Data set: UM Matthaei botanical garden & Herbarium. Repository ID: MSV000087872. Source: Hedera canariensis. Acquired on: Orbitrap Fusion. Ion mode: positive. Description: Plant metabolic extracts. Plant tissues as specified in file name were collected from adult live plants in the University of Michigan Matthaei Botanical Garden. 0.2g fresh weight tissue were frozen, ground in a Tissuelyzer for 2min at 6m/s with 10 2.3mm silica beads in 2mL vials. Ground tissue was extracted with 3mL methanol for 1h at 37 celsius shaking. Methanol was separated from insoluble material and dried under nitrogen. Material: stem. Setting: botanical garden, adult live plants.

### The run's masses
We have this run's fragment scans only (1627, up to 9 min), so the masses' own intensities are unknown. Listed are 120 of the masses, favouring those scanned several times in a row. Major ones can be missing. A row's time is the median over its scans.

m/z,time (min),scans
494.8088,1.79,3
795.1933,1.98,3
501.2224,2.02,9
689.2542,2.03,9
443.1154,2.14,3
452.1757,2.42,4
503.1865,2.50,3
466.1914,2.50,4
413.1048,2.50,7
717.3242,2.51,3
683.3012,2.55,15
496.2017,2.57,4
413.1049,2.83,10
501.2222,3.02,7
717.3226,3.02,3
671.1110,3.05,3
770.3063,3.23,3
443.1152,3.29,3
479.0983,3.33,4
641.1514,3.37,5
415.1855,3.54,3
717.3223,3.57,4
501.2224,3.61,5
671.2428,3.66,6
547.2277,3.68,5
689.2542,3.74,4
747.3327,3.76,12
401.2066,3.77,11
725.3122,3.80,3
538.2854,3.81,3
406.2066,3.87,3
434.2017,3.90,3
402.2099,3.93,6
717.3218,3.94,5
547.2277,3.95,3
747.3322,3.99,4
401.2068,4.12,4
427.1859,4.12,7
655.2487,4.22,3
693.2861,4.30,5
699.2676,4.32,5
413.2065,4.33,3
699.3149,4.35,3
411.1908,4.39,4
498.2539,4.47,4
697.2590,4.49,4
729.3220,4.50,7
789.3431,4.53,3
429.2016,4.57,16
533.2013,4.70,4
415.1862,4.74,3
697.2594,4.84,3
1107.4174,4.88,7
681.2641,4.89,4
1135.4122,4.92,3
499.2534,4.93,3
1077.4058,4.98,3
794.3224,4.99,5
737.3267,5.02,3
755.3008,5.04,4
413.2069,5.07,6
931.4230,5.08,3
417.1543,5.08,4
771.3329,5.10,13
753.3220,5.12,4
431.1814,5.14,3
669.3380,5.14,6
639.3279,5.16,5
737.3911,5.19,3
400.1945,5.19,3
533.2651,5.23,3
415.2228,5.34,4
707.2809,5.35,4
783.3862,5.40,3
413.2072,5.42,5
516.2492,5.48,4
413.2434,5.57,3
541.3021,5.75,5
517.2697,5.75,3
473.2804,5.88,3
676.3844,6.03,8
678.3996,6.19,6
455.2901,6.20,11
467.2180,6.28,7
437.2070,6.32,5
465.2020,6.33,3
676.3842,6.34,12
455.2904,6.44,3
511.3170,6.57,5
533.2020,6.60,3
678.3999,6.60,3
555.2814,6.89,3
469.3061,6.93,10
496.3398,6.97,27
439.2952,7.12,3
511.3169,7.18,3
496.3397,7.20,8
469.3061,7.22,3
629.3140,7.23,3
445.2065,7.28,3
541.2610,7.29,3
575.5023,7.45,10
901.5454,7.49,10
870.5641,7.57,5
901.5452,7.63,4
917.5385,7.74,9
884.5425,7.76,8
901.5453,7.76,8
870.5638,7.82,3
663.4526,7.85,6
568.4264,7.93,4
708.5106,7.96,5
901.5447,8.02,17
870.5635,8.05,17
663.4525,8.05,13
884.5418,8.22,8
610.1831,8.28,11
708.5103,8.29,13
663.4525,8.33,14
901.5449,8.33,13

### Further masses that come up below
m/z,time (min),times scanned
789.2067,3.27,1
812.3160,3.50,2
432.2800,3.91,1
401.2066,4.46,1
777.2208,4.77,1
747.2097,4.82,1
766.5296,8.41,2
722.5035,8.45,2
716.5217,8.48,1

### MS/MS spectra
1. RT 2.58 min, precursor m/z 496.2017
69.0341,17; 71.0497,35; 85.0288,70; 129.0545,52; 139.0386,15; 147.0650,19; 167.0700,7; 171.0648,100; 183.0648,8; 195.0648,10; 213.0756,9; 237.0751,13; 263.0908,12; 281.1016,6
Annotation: [M+NH4]+ of C20H30O13; a weak lead is COc1cc(OC2OC(COC3OC(C)C(O)C(O)C3O)C(O)C(O)C2O)cc(O)c1OC or something close to it.
Annotated peaks:
  263.0908 C14H15O5+
  237.0751 C12H13O5+
  213.0756 C10H13O5+
  195.0648 C10H11O4+
  183.0648 C9H11O4+
  171.0648 C8H11O4+
  167.0700 C9H11O3+
  147.0650 C6H11O4+
  139.0386 C7H7O3+
  129.0545 C6H9O3+
  85.0288 C4H5O2+
  71.0497 C4H7O+
  69.0341 C4H5O+
Chance of each structure for C20H30O13 [M+NH4]+:
  0.12 COc1cc(OC2OC(COC3OC(C)C(O)C(O)C3O)C(O)C(O)C2O)cc(O)c1OC
  0.09 COc1cc(O)cc(OC)c1OC1OC(COC2OC(C)C(O)C(O)C2O)C(O)C(O)C1O
  0.06 COc1cc(OC2OC(COC3OC(C)C(O)C(O)C3O)C(O)C(O)C2O)cc(OC)c1O (in silico)
  0.73 other

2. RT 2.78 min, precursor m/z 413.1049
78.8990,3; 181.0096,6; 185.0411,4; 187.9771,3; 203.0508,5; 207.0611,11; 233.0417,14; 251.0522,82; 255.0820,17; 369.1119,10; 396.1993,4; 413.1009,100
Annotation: Level 2: Secologanoside 7-methyl ester | C16H22O11 | [M+Na]+ | C=CC1C(OC2OC(CO)C(O)C(O)C2O)OC=C(C(=O)O)C1CC(=O)O Isomers are not excluded.
Annotated peaks:
  413.1009 C16H22NaO11+ precursor
  251.0522 C10H12NaO6+ loss of C6H10O5
  233.0417 C10H10NaO5+ loss of C6H12O6
  185.0411 C6H10NaO5+
  181.0096 C6H6NaO5+

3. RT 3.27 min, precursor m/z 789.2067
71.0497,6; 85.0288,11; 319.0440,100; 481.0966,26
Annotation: [M+H]+ of C33H40O22; a weak lead is CC1OC(Oc2c(-c3cc(O)c(O)c(O)c3)oc3cc(O)cc(O)c3c2=O)C(OC2OC(CO)C(O)C(OC3OC(CO)C(O)C(O)C3O)C2O)C(O)C1O or something close to it.
Annotated peaks:
  481.0966 C21H21O13+
  319.0440 C15H11O8+
  85.0288 C4H5O2+
  71.0497 C4H7O+

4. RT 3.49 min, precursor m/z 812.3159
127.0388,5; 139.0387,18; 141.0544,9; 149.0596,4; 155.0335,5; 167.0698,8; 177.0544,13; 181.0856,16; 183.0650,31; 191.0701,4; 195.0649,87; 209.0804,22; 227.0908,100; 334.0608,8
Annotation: [M+NH4]+ of C34H50O21; a weak lead is COC(=O)C1=COC(OC2OC(COC3CC4C(C(=O)OC)=COC(OC5OC(CO)C(O)C(O)C5O)C4C(C)O3)C(O)C(O)C2O)C2C(C)OC(O)CC12 or something close to it.
Annotated peaks:
  334.0608 C8H16NO13+
  227.0908 C11H15O5+
  209.0804 C11H13O4+
  195.0649 C10H11O4+
  183.0650 C9H11O4+
  181.0856 C10H13O3+
  177.0544 C10H9O3+
  167.0698 C9H11O3+
  155.0335 C7H7O4+
  141.0544 C7H9O3+
  139.0387 C7H7O3+
  127.0388 C6H7O3+
Chance of each structure for C34H50O21 [M+NH4]+:
  0.21 COC(=O)C1=COC(OC2OC(COC3CC4C(C(=O)OC)=COC(OC5OC(CO)C(O)C(O)C5O)C4C(C)O3)C(O)C(O)C2O)C2C(C)OC(O)CC12
  0.03 COC(=O)C1=COC(OC2OC(CO)C(O)C(O)C2O)C2C(C)OC(OC3C(OC4OC=C(C(=O)OC)C5CC(O)OC(C)C45)OC(CO)C(O)C3O)CC12 (in silico)
  0.76 other

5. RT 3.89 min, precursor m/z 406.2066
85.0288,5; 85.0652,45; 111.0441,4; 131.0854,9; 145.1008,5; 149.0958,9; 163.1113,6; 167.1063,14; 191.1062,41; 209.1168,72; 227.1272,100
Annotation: 12:4+3O fatty acyl hexoside, C18H28O9, [M+NH4]+, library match (level 2). SMILES C(=O)(O)CC1CCC(=O)C1CC=CCCOC1OC(CO)C(O)C(O)C1O Isomers are not excluded.
Annotated peaks:
  227.1272 C12H19O4+ loss of C6H13NO5
  209.1168 C12H17O3+ loss of C6H15NO6
  191.1062 C12H15O2+
  167.1063 C10H15O2+
  163.1113 C11H15O+
  149.0958 C10H13O+
  145.1008 C11H13+
  131.0854 C10H11+
  111.0441 C6H7O2+
  85.0652 C5H9O+
  85.0288 C4H5O2+

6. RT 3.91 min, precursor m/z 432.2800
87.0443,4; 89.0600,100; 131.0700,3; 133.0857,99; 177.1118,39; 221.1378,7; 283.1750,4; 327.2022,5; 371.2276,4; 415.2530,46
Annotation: Likely Nonaethylene glycol, OCCOCCOCCOCCOCCOCCOCCOCCOCCO (C18H38O10, [M+NH4]+).
Annotated peaks:
  415.2530 C18H39O10+ loss of NH3
  371.2276 C16H35O9+ from *OCCOCCOCCOCCOCCOCCOCCOCCO
  221.1378 C10H21O5+ from *CCOCCOCCOCCOCCO
  177.1118 C8H17O4+ from *CCOCCOCCOCCO
  133.0857 C6H13O3+ from *CCOCCOCCO
  89.0600 C4H9O2+ from *CCOCCO
Chance of each structure for C18H38O10 [M+NH4]+:
  0.88 Nonaethylene glycol, OCCOCCOCCOCCOCCOCCOCCOCCOCCO
  0.12 other

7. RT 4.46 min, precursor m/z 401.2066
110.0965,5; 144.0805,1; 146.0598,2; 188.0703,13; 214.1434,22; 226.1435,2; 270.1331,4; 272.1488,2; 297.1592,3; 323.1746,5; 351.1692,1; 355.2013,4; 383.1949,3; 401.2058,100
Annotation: [M+H]+ of C22H28N2O5; best candidate, uncertain: CCC1CN2C(C(=O)O)Cc3c([nH]c4ccccc34)C2CC1C(CO)C(=O)OC.
Annotated peaks:
  401.2058 C22H29N2O5+ precursor
  355.2013 C21H27N2O3+ loss of CH2O2
  351.1692 C21H23N2O3+
  323.1746 C20H23N2O2+ loss of C2H6O3
  297.1592 C18H21N2O2+ loss of C4H8O3
  272.1488 C13H22NO5+ loss of C9H7N
  270.1331 C13H20NO5+ loss of C9H9N
  226.1435 C12H20NO3+ loss of C10H9NO2
  214.1434 C11H20NO3+ loss of C11H9NO2
  188.0703 C11H10NO2+
  146.0598 C9H8NO+
  144.0805 C10H10N+
  110.0965 C7H12N+
Chance of each structure for C22H28N2O5 [M+H]+:
  0.54 CCC1CN2C(C(=O)O)Cc3c([nH]c4ccccc34)C2CC1C(CO)C(=O)OC
  0.46 other

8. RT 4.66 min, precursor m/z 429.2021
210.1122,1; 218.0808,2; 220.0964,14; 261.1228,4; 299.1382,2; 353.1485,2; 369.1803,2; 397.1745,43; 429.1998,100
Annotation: [M+H]+ of C23H28N2O6; probably Carapanaubine, COC(=O)C1=COC(C)C2CN3CCC4(C(=O)Nc5cc(OC)c(OC)cc54)C3CC12 or a near isomer.
Annotated peaks:
  429.1998 C23H29N2O6+ precursor
  397.1745 C22H25N2O5+ loss of CH4O
  369.1803 C21H25N2O4+ loss of C2H4O2
  353.1485 C20H21N2O4+ loss of C3H8O2
  299.1382 C17H19N2O3+ loss of C6H10O3
  261.1228 C14H17N2O3+ loss of C9H12O3
  220.0964 C12H14NO3+
  218.0808 C12H12NO3+
Chance of each structure for C23H28N2O6 [M+H]+:
  0.35 Carapanaubine, COC(=O)C1=COC(C)C2CN3CCC4(C(=O)Nc5cc(OC)c(OC)cc54)C3CC12
  0.25 Isomajdine, COC(=O)C1=COC(C)C2CN3CCC4(C(=O)Nc5c4ccc(OC)c5OC)C3CC12
  0.40 other

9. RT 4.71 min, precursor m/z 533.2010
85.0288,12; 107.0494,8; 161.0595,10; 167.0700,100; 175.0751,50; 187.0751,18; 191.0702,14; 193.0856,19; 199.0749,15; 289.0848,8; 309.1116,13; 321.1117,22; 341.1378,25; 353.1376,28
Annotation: [M+H-H2O]+ of C27H34O12; a weak lead is COc1cc(C2Oc3c(OC)cc(C=CCO)cc3C2COC2OC(CO)C(O)C(O)C2O)cc(OC)c1O or something close to it. Class: 2-arylbenzofuran flavonoids.
Annotated peaks:
  353.1376 C21H21O5+ loss of C6H12O6
  341.1378 C20H21O5+ loss of C7H12O6
  321.1117 C20H17O4+
  309.1116 C19H17O4+
  289.0848 C19H13O3+
  199.0749 C13H11O2+
  193.0856 C11H13O3+
  191.0702 C11H11O3+
  187.0751 C12H11O2+
  175.0751 C11H11O2+
  167.0700 C9H11O3+
  161.0595 C10H9O2+
  107.0494 C7H7O+
  85.0288 C4H5O2+

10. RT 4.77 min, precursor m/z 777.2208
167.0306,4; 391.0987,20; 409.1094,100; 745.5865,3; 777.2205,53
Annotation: [M+Na]+ of C34H42O19: 3',6-Disinapoylsucrose, COc1cc(C=CC(=O)OCC2OC(OC3(CO)OC(CO)C(O)C3OC(=O)C=Cc3cc(OC)c(O)c(OC)c3)C(O)C(O)C2O)cc(OC)c1O, or an isomer much like it.
Annotated peaks:
  777.2205 C34H42NaO19+ precursor
  409.1094 C17H22NaO10+
  391.0987 C17H20NaO9+
Chance of each structure for C34H42O19 [M+Na]+:
  0.12 3',6-Disinapoylsucrose, COc1cc(C=CC(=O)OCC2OC(OC3(CO)OC(CO)C(O)C3OC(=O)C=Cc3cc(OC)c(O)c(OC)c3)C(O)C(O)C2O)cc(OC)c1O
  0.09 COc1cc(C=CC(=O)OC2C(OC3(CO)OC(CO)C(O)C3OC(=O)C=Cc3cc(OC)c(O)c(OC)c3)OC(CO)C(O)C2O)cc(OC)c1O
  0.08 Sibiricose A4, COc1cc(C=CC(=O)OC2C(CO)OC(OC3(CO)OC(CO)C(O)C3OC(=O)C=Cc3cc(OC)c(O)c(OC)c3)C(O)C2O)cc(OC)c1O
  0.05 COc1cc(C=CC(=O)OCC2OC(CO)(OC3OC(CO)C(O)C(OC(=O)C=Cc4cc(OC)c(O)c(OC)c4)C3O)C(O)C2O)cc(OC)c1O
  0.04 COc1cc(C=CC(=O)OCC2OC(OC3(CO)OC(COC(=O)C=Cc4cc(OC)c(O)c(OC)c4)C(O)C3O)C(O)C(O)C2O)cc(OC)c1O
  0.62 other

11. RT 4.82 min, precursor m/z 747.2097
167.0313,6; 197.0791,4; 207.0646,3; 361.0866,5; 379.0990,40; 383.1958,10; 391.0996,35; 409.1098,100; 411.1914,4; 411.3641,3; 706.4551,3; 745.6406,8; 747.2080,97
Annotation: [M+Na]+ of C33H40O18; a weak lead is Arillanin A, COc1cc(C=CC(=O)OC2C(O)C(CO)OC2(CO)OC2OC(COC(=O)C=Cc3cc(OC)c(O)c(OC)c3)C(O)C(O)C2O)ccc1O or something close to it.
Annotated peaks:
  747.2080 C33H40NaO18+ precursor
  409.1098 C17H22NaO10+
  391.0996 C17H20NaO9+
  379.0990 C16H20NaO9+
  167.0313 C6H8NaO4+
Chance of each structure for C33H40O18 [M+Na]+:
  0.27 Arillanin A, COc1cc(C=CC(=O)OC2C(O)C(CO)OC2(CO)OC2OC(COC(=O)C=Cc3cc(OC)c(O)c(OC)c3)C(O)C(O)C2O)ccc1O
  0.13 COc1cc(C=CC(=O)OCC2OC(OC3(CO)OC(CO)C(O)C3OC(=O)C=Cc3cc(OC)c(O)c(OC)c3)C(O)C(O)C2O)ccc1O
  0.06 COc1cc(C=CC(=O)OCC2OC(CO)(OC3OC(CO)C(O)C(OC(=O)C=Cc4cc(OC)c(O)c(OC)c4)C3O)C(O)C2O)ccc1O
  0.05 COc1cc(C=CC(=O)OC2C(O)C(CO)OC(OC3(CO)OC(COC(=O)C=Cc4cc(OC)c(O)c(OC)c4)C(O)C3O)C2O)ccc1O
  0.49 other

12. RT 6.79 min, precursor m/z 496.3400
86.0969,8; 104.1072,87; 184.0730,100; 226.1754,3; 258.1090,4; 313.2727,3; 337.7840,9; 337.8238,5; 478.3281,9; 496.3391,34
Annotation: Lipid: LPC 16:0 (C24H50NO7P, [M+H]+).
Annotated peaks:
  496.3391 C24H51NO7P+ precursor
  478.3281 C24H49NO6P+ loss of H2O
  258.1090 C8H21NO6P+
  184.0730 C5H15NO4P+
  104.1072 C5H14NO+
  86.0969 C5H12N+

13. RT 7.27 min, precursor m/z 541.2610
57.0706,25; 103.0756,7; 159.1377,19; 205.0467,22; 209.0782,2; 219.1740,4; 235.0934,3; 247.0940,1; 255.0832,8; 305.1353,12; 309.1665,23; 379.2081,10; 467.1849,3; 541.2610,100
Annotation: [M+Na]+ of C25H42O11; a weak lead is C=CC1C(OC2OC(CO)C(O)C(O)C2O)OC=C(C(=O)OC)C1CC(OCCCC)OCCCC or something close to it.
Annotated peaks:
  541.2610 C25H42NaO11+ precursor
  379.2081 C19H32NaO6+ loss of C6H10O5
  309.1665 C15H26NaO5+
  305.1353 C15H22NaO5+
  255.0832 C10H16NaO6+
  247.0940 C12H16NaO4+
  235.0934 C11H16NaO4+
  219.1740 C15H23O+
  209.0782 C9H14NaO4+
  205.0467 C9H10NaO4+
  159.1377 C9H19O2+
  103.0756 C5H11O2+
  57.0706 C4H9+

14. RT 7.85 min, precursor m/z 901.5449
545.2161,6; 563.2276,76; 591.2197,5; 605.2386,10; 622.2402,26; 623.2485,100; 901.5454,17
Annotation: [M+H]+ of C55H72N4O7; a weak lead is C=CC1=C(C)C2=NC1=CC1=NC(=C(CC)C1=CO)C=c1[nH]c3c(c1C)C(=O)C(O)(C(=O)OC)C=3C1=NC(=C2)C(C)C1CCC(=O)OCC=C(C)CCCC(C)CCCC(C)CCCC(C)C or something close to it.
Annotated peaks:
  901.5454 C55H73N4O7+ precursor
  623.2485 C35H35N4O7+
  622.2402 C35H34N4O7+•
  605.2386 C35H33N4O6+
  563.2276 C33H31N4O5+
  545.2161 C33H29N4O4+

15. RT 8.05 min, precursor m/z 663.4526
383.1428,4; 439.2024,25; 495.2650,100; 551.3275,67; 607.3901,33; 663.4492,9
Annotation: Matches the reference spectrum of Tris(2,4-di-tert-butylphenyl)phosphate. Formula C42H63O4P, ion [M+H]+, structure CC(C)(C)c1ccc(OP(=O)(Oc2ccc(C(C)(C)C)cc2C(C)(C)C)Oc2ccc(C(C)(C)C)cc2C(C)(C)C)c(C(C)(C)C)c1.
Annotated peaks:
  663.4492 C42H64O4P+ precursor
  607.3901 C38H56O4P+ loss of C4H8
  551.3275 C34H48O4P+ loss of C8H16
  495.2650 C30H40O4P+ loss of C12H24
  439.2024 C26H32O4P+

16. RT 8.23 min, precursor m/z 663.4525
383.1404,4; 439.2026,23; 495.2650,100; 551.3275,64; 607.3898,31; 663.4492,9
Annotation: Putatively Tris(2,4-di-tert-butylphenyl)phosphate (C42H63O4P, [M+H]+): CC(C)(C)c1ccc(OP(=O)(Oc2ccc(C(C)(C)C)cc2C(C)(C)C)Oc2ccc(C(C)(C)C)cc2C(C)(C)C)c(C(C)(C)C)c1.
Annotated peaks:
  663.4492 C42H64O4P+ precursor
  607.3898 C38H56O4P+ loss of C4H8
  551.3275 C34H48O4P+ loss of C8H16
  495.2650 C30H40O4P+ loss of C12H24
  439.2026 C26H32O4P+
  383.1404 C22H24O4P+

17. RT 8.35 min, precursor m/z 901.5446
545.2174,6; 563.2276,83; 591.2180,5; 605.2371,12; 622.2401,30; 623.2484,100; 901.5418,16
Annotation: [M+H]+ of C55H72N4O7; a weak lead is C=CC1=C(C)C2=NC1=CC1=NC(=C(CC)C1=CO)C=c1[nH]c3c(c1C)C(=O)C(O)(C(=O)OC)C=3C1=NC(=C2)C(C)C1CCC(=O)OCC=C(C)CCCC(C)CCCC(C)CCCC(C)C or something close to it.
Annotated peaks:
  901.5418 C55H73N4O7+ precursor
  623.2484 C35H35N4O7+
  622.2401 C35H34N4O7+•
  605.2371 C35H33N4O6+
  563.2276 C33H31N4O5+
  545.2174 C33H29N4O4+

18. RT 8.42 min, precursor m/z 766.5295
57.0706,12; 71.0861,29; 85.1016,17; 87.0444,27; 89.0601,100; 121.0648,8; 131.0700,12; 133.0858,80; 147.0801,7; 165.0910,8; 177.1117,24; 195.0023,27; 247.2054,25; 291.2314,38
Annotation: [M+NH4]+ of C39H72O13; a weak lead is CCCCCCCCCc1ccc(OCCOCCOCCOCCOCCOCCOCCOCCOCCOCCOCCOCCO)cc1 or something close to it.
Annotated peaks:
  291.2314 C19H31O2+
  247.2054 C17H27O+
  177.1117 C8H17O4+
  165.0910 C10H13O2+
  147.0801 C10H11O+
  133.0858 C6H13O3+
  131.0700 C6H11O3+
  121.0648 C8H9O+
  89.0601 C4H9O2+
  87.0444 C4H7O2+
  85.1016 C6H13+
  71.0861 C5H11+
  57.0706 C4H9+
Chance of each structure for C39H72O13 [M+NH4]+:
  0.33 CCCCCCCCCc1ccc(OCCOCCOCCOCCOCCOCCOCCOCCOCCOCCOCCOCCO)cc1
  0.04 CCCCCCC(C)(C)c1ccc(OCCOCCOCCOCCOCCOCCOCCOCCOCCOCCOCCOCCO)cc1
  0.63 other

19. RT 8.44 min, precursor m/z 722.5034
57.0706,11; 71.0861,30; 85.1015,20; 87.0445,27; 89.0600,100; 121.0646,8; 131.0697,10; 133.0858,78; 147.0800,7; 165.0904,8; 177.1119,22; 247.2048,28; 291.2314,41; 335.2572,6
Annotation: [M+NH4]+ of C37H68O12; a weak lead is CCCCCCCCCc1ccc(OCCOCCOCCOCCOCCOCCOCCOCCOCCOCCOCCO)cc1 or something close to it.
Annotated peaks:
  335.2572 C21H35O3+
  291.2314 C19H31O2+
  247.2048 C17H27O+
  177.1119 C8H17O4+
  165.0904 C10H13O2+
  147.0800 C10H11O+
  133.0858 C6H13O3+
  131.0697 C6H11O3+
  121.0646 C8H9O+
  89.0600 C4H9O2+
  87.0445 C4H7O2+
  85.1015 C6H13+
  71.0861 C5H11+
  57.0706 C4H9+
Chance of each structure for C37H68O12 [M+NH4]+:
  0.37 CCCCCCCCCc1ccc(OCCOCCOCCOCCOCCOCCOCCOCCOCCOCCOCCO)cc1
  0.11 CCCCCCC(C)(C)c1ccc(OCCOCCOCCOCCOCCOCCOCCOCCOCCOCCOCCO)cc1
  0.06 CCC(C)CCC(CC)c1ccc(OCCOCCOCCOCCOCCOCCOCCOCCOCCOCCOCCO)cc1
  0.46 other

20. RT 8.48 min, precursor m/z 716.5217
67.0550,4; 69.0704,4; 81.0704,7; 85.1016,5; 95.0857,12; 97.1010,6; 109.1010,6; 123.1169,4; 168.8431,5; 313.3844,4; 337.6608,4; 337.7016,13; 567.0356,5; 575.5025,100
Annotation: phosphatidylethanolamine; PE 34:2; C39H74NO8P; [M+H]+.
Annotated peaks:
  575.5025 C37H67O4+ loss of C2H8NO4P
  123.1169 C9H15+
  109.1010 C8H13+
  97.1010 C7H13+
  95.0857 C7H11+
  85.1016 C6H13+
  81.0704 C6H9+
  69.0704 C5H9+
  67.0550 C5H7+

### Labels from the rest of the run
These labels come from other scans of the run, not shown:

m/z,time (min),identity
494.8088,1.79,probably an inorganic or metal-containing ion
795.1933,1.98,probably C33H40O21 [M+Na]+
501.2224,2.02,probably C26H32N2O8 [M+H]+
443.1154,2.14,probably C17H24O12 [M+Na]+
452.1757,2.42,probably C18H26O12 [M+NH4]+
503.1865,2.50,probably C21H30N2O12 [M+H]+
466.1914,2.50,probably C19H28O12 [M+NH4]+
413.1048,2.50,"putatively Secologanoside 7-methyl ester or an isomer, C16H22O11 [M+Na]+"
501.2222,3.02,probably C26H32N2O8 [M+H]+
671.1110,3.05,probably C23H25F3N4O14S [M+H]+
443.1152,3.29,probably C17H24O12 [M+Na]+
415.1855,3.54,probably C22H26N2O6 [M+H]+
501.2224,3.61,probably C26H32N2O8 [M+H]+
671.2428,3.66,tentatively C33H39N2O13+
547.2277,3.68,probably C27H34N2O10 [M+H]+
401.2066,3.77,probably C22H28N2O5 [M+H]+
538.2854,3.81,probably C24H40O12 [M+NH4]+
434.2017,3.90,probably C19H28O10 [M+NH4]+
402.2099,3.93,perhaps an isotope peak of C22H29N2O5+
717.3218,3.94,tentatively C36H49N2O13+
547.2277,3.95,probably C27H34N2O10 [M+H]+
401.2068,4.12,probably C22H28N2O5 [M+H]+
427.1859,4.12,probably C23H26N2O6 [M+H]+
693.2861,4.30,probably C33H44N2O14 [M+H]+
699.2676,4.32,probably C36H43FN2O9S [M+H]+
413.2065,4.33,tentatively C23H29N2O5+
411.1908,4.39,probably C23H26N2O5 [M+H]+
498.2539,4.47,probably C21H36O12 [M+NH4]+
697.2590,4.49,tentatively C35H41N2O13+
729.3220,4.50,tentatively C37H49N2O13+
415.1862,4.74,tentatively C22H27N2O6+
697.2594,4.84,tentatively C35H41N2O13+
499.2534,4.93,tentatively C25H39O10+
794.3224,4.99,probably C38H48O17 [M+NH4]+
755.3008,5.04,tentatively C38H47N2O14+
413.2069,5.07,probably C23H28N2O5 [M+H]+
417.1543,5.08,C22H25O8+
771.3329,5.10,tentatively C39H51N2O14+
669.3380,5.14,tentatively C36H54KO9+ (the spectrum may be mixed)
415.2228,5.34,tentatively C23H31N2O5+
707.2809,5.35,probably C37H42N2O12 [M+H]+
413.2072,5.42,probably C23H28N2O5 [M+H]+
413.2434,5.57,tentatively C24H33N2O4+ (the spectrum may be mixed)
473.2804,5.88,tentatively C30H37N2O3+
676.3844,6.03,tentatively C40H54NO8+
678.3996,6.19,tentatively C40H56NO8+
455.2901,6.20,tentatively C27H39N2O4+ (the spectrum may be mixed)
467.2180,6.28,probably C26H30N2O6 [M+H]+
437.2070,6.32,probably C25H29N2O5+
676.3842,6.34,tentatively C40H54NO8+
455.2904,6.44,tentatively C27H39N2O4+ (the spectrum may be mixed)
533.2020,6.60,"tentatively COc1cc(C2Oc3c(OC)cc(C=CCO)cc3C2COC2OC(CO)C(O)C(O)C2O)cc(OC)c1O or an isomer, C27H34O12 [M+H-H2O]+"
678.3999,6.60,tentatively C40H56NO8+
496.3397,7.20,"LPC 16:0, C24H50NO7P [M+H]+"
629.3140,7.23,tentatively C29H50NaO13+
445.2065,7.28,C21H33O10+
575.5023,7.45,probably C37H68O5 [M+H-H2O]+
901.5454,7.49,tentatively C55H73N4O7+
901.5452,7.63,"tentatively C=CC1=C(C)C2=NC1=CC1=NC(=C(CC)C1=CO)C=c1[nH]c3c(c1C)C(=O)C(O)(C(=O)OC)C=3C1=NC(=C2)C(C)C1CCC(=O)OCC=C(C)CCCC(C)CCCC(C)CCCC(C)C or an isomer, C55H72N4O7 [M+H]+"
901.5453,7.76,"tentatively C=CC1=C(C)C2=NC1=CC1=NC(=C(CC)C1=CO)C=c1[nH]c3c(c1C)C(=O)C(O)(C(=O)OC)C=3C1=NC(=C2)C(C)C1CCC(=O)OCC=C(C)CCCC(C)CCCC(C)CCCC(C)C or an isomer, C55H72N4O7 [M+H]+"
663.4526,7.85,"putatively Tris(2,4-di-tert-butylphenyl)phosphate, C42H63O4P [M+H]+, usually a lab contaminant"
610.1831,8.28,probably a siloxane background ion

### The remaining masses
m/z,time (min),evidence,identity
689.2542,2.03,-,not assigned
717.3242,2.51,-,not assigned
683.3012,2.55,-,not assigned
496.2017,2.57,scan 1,"tentatively COc1cc(OC2OC(COC3OC(C)C(O)C(O)C3O)C(O)C(O)C2O)cc(O)c1OC or an isomer, C20H30O13 [M+NH4]+"
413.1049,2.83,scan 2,"putatively Secologanoside 7-methyl ester or an isomer, C16H22O11 [M+Na]+"
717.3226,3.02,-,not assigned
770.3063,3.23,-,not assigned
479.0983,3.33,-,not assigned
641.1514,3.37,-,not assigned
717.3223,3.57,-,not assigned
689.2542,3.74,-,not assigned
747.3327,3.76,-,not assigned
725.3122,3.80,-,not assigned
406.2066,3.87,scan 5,"putatively 12:4+3O fatty acyl hexoside or an isomer, C18H28O9 [M+NH4]+"
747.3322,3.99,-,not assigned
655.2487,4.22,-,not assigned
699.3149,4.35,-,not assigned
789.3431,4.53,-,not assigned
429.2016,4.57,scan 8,"likely Carapanaubine or an isomer, C23H28N2O6 [M+H]+"
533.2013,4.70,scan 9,"tentatively COc1cc(C2Oc3c(OC)cc(C=CCO)cc3C2COC2OC(CO)C(O)C(O)C2O)cc(OC)c1O or an isomer, C27H34O12 [M+H-H2O]+"
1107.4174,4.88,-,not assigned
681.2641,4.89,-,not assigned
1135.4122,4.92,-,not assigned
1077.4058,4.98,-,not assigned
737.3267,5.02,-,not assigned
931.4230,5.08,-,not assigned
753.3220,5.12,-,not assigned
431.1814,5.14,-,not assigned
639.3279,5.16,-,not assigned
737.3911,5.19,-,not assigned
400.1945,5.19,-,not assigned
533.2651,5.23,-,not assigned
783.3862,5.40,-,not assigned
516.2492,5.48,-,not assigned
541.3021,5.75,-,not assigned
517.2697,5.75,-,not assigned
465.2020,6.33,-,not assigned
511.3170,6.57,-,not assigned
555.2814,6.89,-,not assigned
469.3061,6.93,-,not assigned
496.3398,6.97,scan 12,"LPC 16:0, C24H50NO7P [M+H]+"
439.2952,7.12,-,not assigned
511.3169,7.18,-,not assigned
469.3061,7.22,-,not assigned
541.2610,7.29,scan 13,"tentatively C=CC1C(OC2OC(CO)C(O)C(O)C2O)OC=C(C(=O)OC)C1CC(OCCCC)OCCCC or an isomer, C25H42O11 [M+Na]+"
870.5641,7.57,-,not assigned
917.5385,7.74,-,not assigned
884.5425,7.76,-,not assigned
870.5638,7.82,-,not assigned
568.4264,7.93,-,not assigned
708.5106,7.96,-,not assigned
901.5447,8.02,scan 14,"tentatively C=CC1=C(C)C2=NC1=CC1=NC(=C(CC)C1=CO)C=c1[nH]c3c(c1C)C(=O)C(O)(C(=O)OC)C=3C1=NC(=C2)C(C)C1CCC(=O)OCC=C(C)CCCC(C)CCCC(C)CCCC(C)C or an isomer, C55H72N4O7 [M+H]+"
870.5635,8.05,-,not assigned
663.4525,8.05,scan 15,"putatively Tris(2,4-di-tert-butylphenyl)phosphate, C42H63O4P [M+H]+, usually a lab contaminant"
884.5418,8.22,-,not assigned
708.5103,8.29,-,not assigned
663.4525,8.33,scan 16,"putatively Tris(2,4-di-tert-butylphenyl)phosphate, C42H63O4P [M+H]+, usually a lab contaminant"
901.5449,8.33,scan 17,"tentatively C=CC1=C(C)C2=NC1=CC1=NC(=C(CC)C1=CO)C=c1[nH]c3c(c1C)C(=O)C(O)(C(=O)OC)C=3C1=NC(=C2)C(C)C1CCC(=O)OCC=C(C)CCCC(C)CCCC(C)CCCC(C)C or an isomer, C55H72N4O7 [M+H]+"
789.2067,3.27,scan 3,"tentatively CC1OC(Oc2c(-c3cc(O)c(O)c(O)c3)oc3cc(O)cc(O)c3c2=O)C(OC2OC(CO)C(O)C(OC3OC(CO)C(O)C(O)C3O)C2O)C(O)C1O or an isomer, C33H40O22 [M+H]+"
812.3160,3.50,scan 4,"tentatively COC(=O)C1=COC(OC2OC(COC3CC4C(C(=O)OC)=COC(OC5OC(CO)C(O)C(O)C5O)C4C(C)O3)C(O)C(O)C2O)C2C(C)OC(O)CC12 or an isomer, C34H50O21 [M+NH4]+"
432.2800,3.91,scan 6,"likely Nonaethylene glycol, C18H38O10 [M+NH4]+, usually a lab contaminant"
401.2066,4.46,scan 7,"tentatively CCC1CN2C(C(=O)O)Cc3c([nH]c4ccccc34)C2CC1C(CO)C(=O)OC, C22H28N2O5 [M+H]+"
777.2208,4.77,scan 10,"3',6-Disinapoylsucrose or an isomer, C34H42O19 [M+Na]+"
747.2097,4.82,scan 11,"tentatively Arillanin A or an isomer, C33H40O18 [M+Na]+"
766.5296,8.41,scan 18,"tentatively CCCCCCCCCc1ccc(OCCOCCOCCOCCOCCOCCOCCOCCOCCOCCOCCOCCO)cc1 or an isomer, C39H72O13 [M+NH4]+, usually a lab contaminant"
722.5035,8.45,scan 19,"tentatively CCCCCCCCCc1ccc(OCCOCCOCCOCCOCCOCCOCCOCCOCCOCCOCCO)cc1 or an isomer, C37H68O12 [M+NH4]+, usually a lab contaminant"
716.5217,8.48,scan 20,"PE 34:2, C39H74NO8P [M+H]+"

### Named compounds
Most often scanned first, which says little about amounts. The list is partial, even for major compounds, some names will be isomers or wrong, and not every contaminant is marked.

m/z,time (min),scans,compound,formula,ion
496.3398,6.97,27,LPC 16:0,C24H50NO7P,[M+H]+
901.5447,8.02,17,tentatively C=CC1=C(C)C2=NC1=CC1=NC(=C(CC)C1=CO)C=c1[nH]c3c(c1C)C(=O)C(O)(C(=O)OC)C=3C1=NC(=C2)C(C)C1CCC(=O)OCC=C(C)CCCC(C)CCCC(C)CCCC(C)C or an isomer,C55H72N4O7,[M+H]+
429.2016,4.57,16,likely Carapanaubine or an isomer,C23H28N2O6,[M+H]+
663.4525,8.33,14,"putatively Tris(2,4-di-tert-butylphenyl)phosphate, usually a lab contaminant",C42H63O4P,[M+H]+
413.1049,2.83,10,putatively Secologanoside 7-methyl ester or an isomer,C16H22O11,[M+Na]+
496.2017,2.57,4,tentatively COc1cc(OC2OC(COC3OC(C)C(O)C(O)C3O)C(O)C(O)C2O)cc(O)c1OC or an isomer,C20H30O13,[M+NH4]+
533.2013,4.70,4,tentatively COc1cc(C2Oc3c(OC)cc(C=CCO)cc3C2COC2OC(CO)C(O)C(O)C2O)cc(OC)c1O or an isomer,C27H34O12,[M+H-H2O]+
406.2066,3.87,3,putatively 12:4+3O fatty acyl hexoside or an isomer,C18H28O9,[M+NH4]+
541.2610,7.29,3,tentatively C=CC1C(OC2OC(CO)C(O)C(O)C2O)OC=C(C(=O)OC)C1CC(OCCCC)OCCCC or an isomer,C25H42O11,[M+Na]+
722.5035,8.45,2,"tentatively CCCCCCCCCc1ccc(OCCOCCOCCOCCOCCOCCOCCOCCOCCOCCOCCO)cc1 or an isomer, usually a lab contaminant",C37H68O12,[M+NH4]+
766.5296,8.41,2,"tentatively CCCCCCCCCc1ccc(OCCOCCOCCOCCOCCOCCOCCOCCOCCOCCOCCOCCO)cc1 or an isomer, usually a lab contaminant",C39H72O13,[M+NH4]+
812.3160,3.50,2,tentatively COC(=O)C1=COC(OC2OC(COC3CC4C(C(=O)OC)=COC(OC5OC(CO)C(O)C(O)C5O)C4C(C)O3)C(O)C(O)C2O)C2C(C)OC(O)CC12 or an isomer,C34H50O21,[M+NH4]+
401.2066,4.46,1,tentatively CCC1CN2C(C(=O)O)Cc3c([nH]c4ccccc34)C2CC1C(CO)C(=O)OC,C22H28N2O5,[M+H]+
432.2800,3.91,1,"likely Nonaethylene glycol, usually a lab contaminant",C18H38O10,[M+NH4]+
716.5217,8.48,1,PE 34:2,C39H74NO8P,[M+H]+
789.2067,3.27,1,tentatively CC1OC(Oc2c(-c3cc(O)c(O)c(O)c3)oc3cc(O)cc(O)c3c2=O)C(OC2OC(CO)C(O)C(OC3OC(CO)C(O)C(O)C3O)C2O)C(O)C1O or an isomer,C33H40O22,[M+H]+
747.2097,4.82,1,tentatively Arillanin A or an isomer,C33H40O18,[M+Na]+
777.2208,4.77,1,"3',6-Disinapoylsucrose or an isomer",C34H42O19,[M+Na]+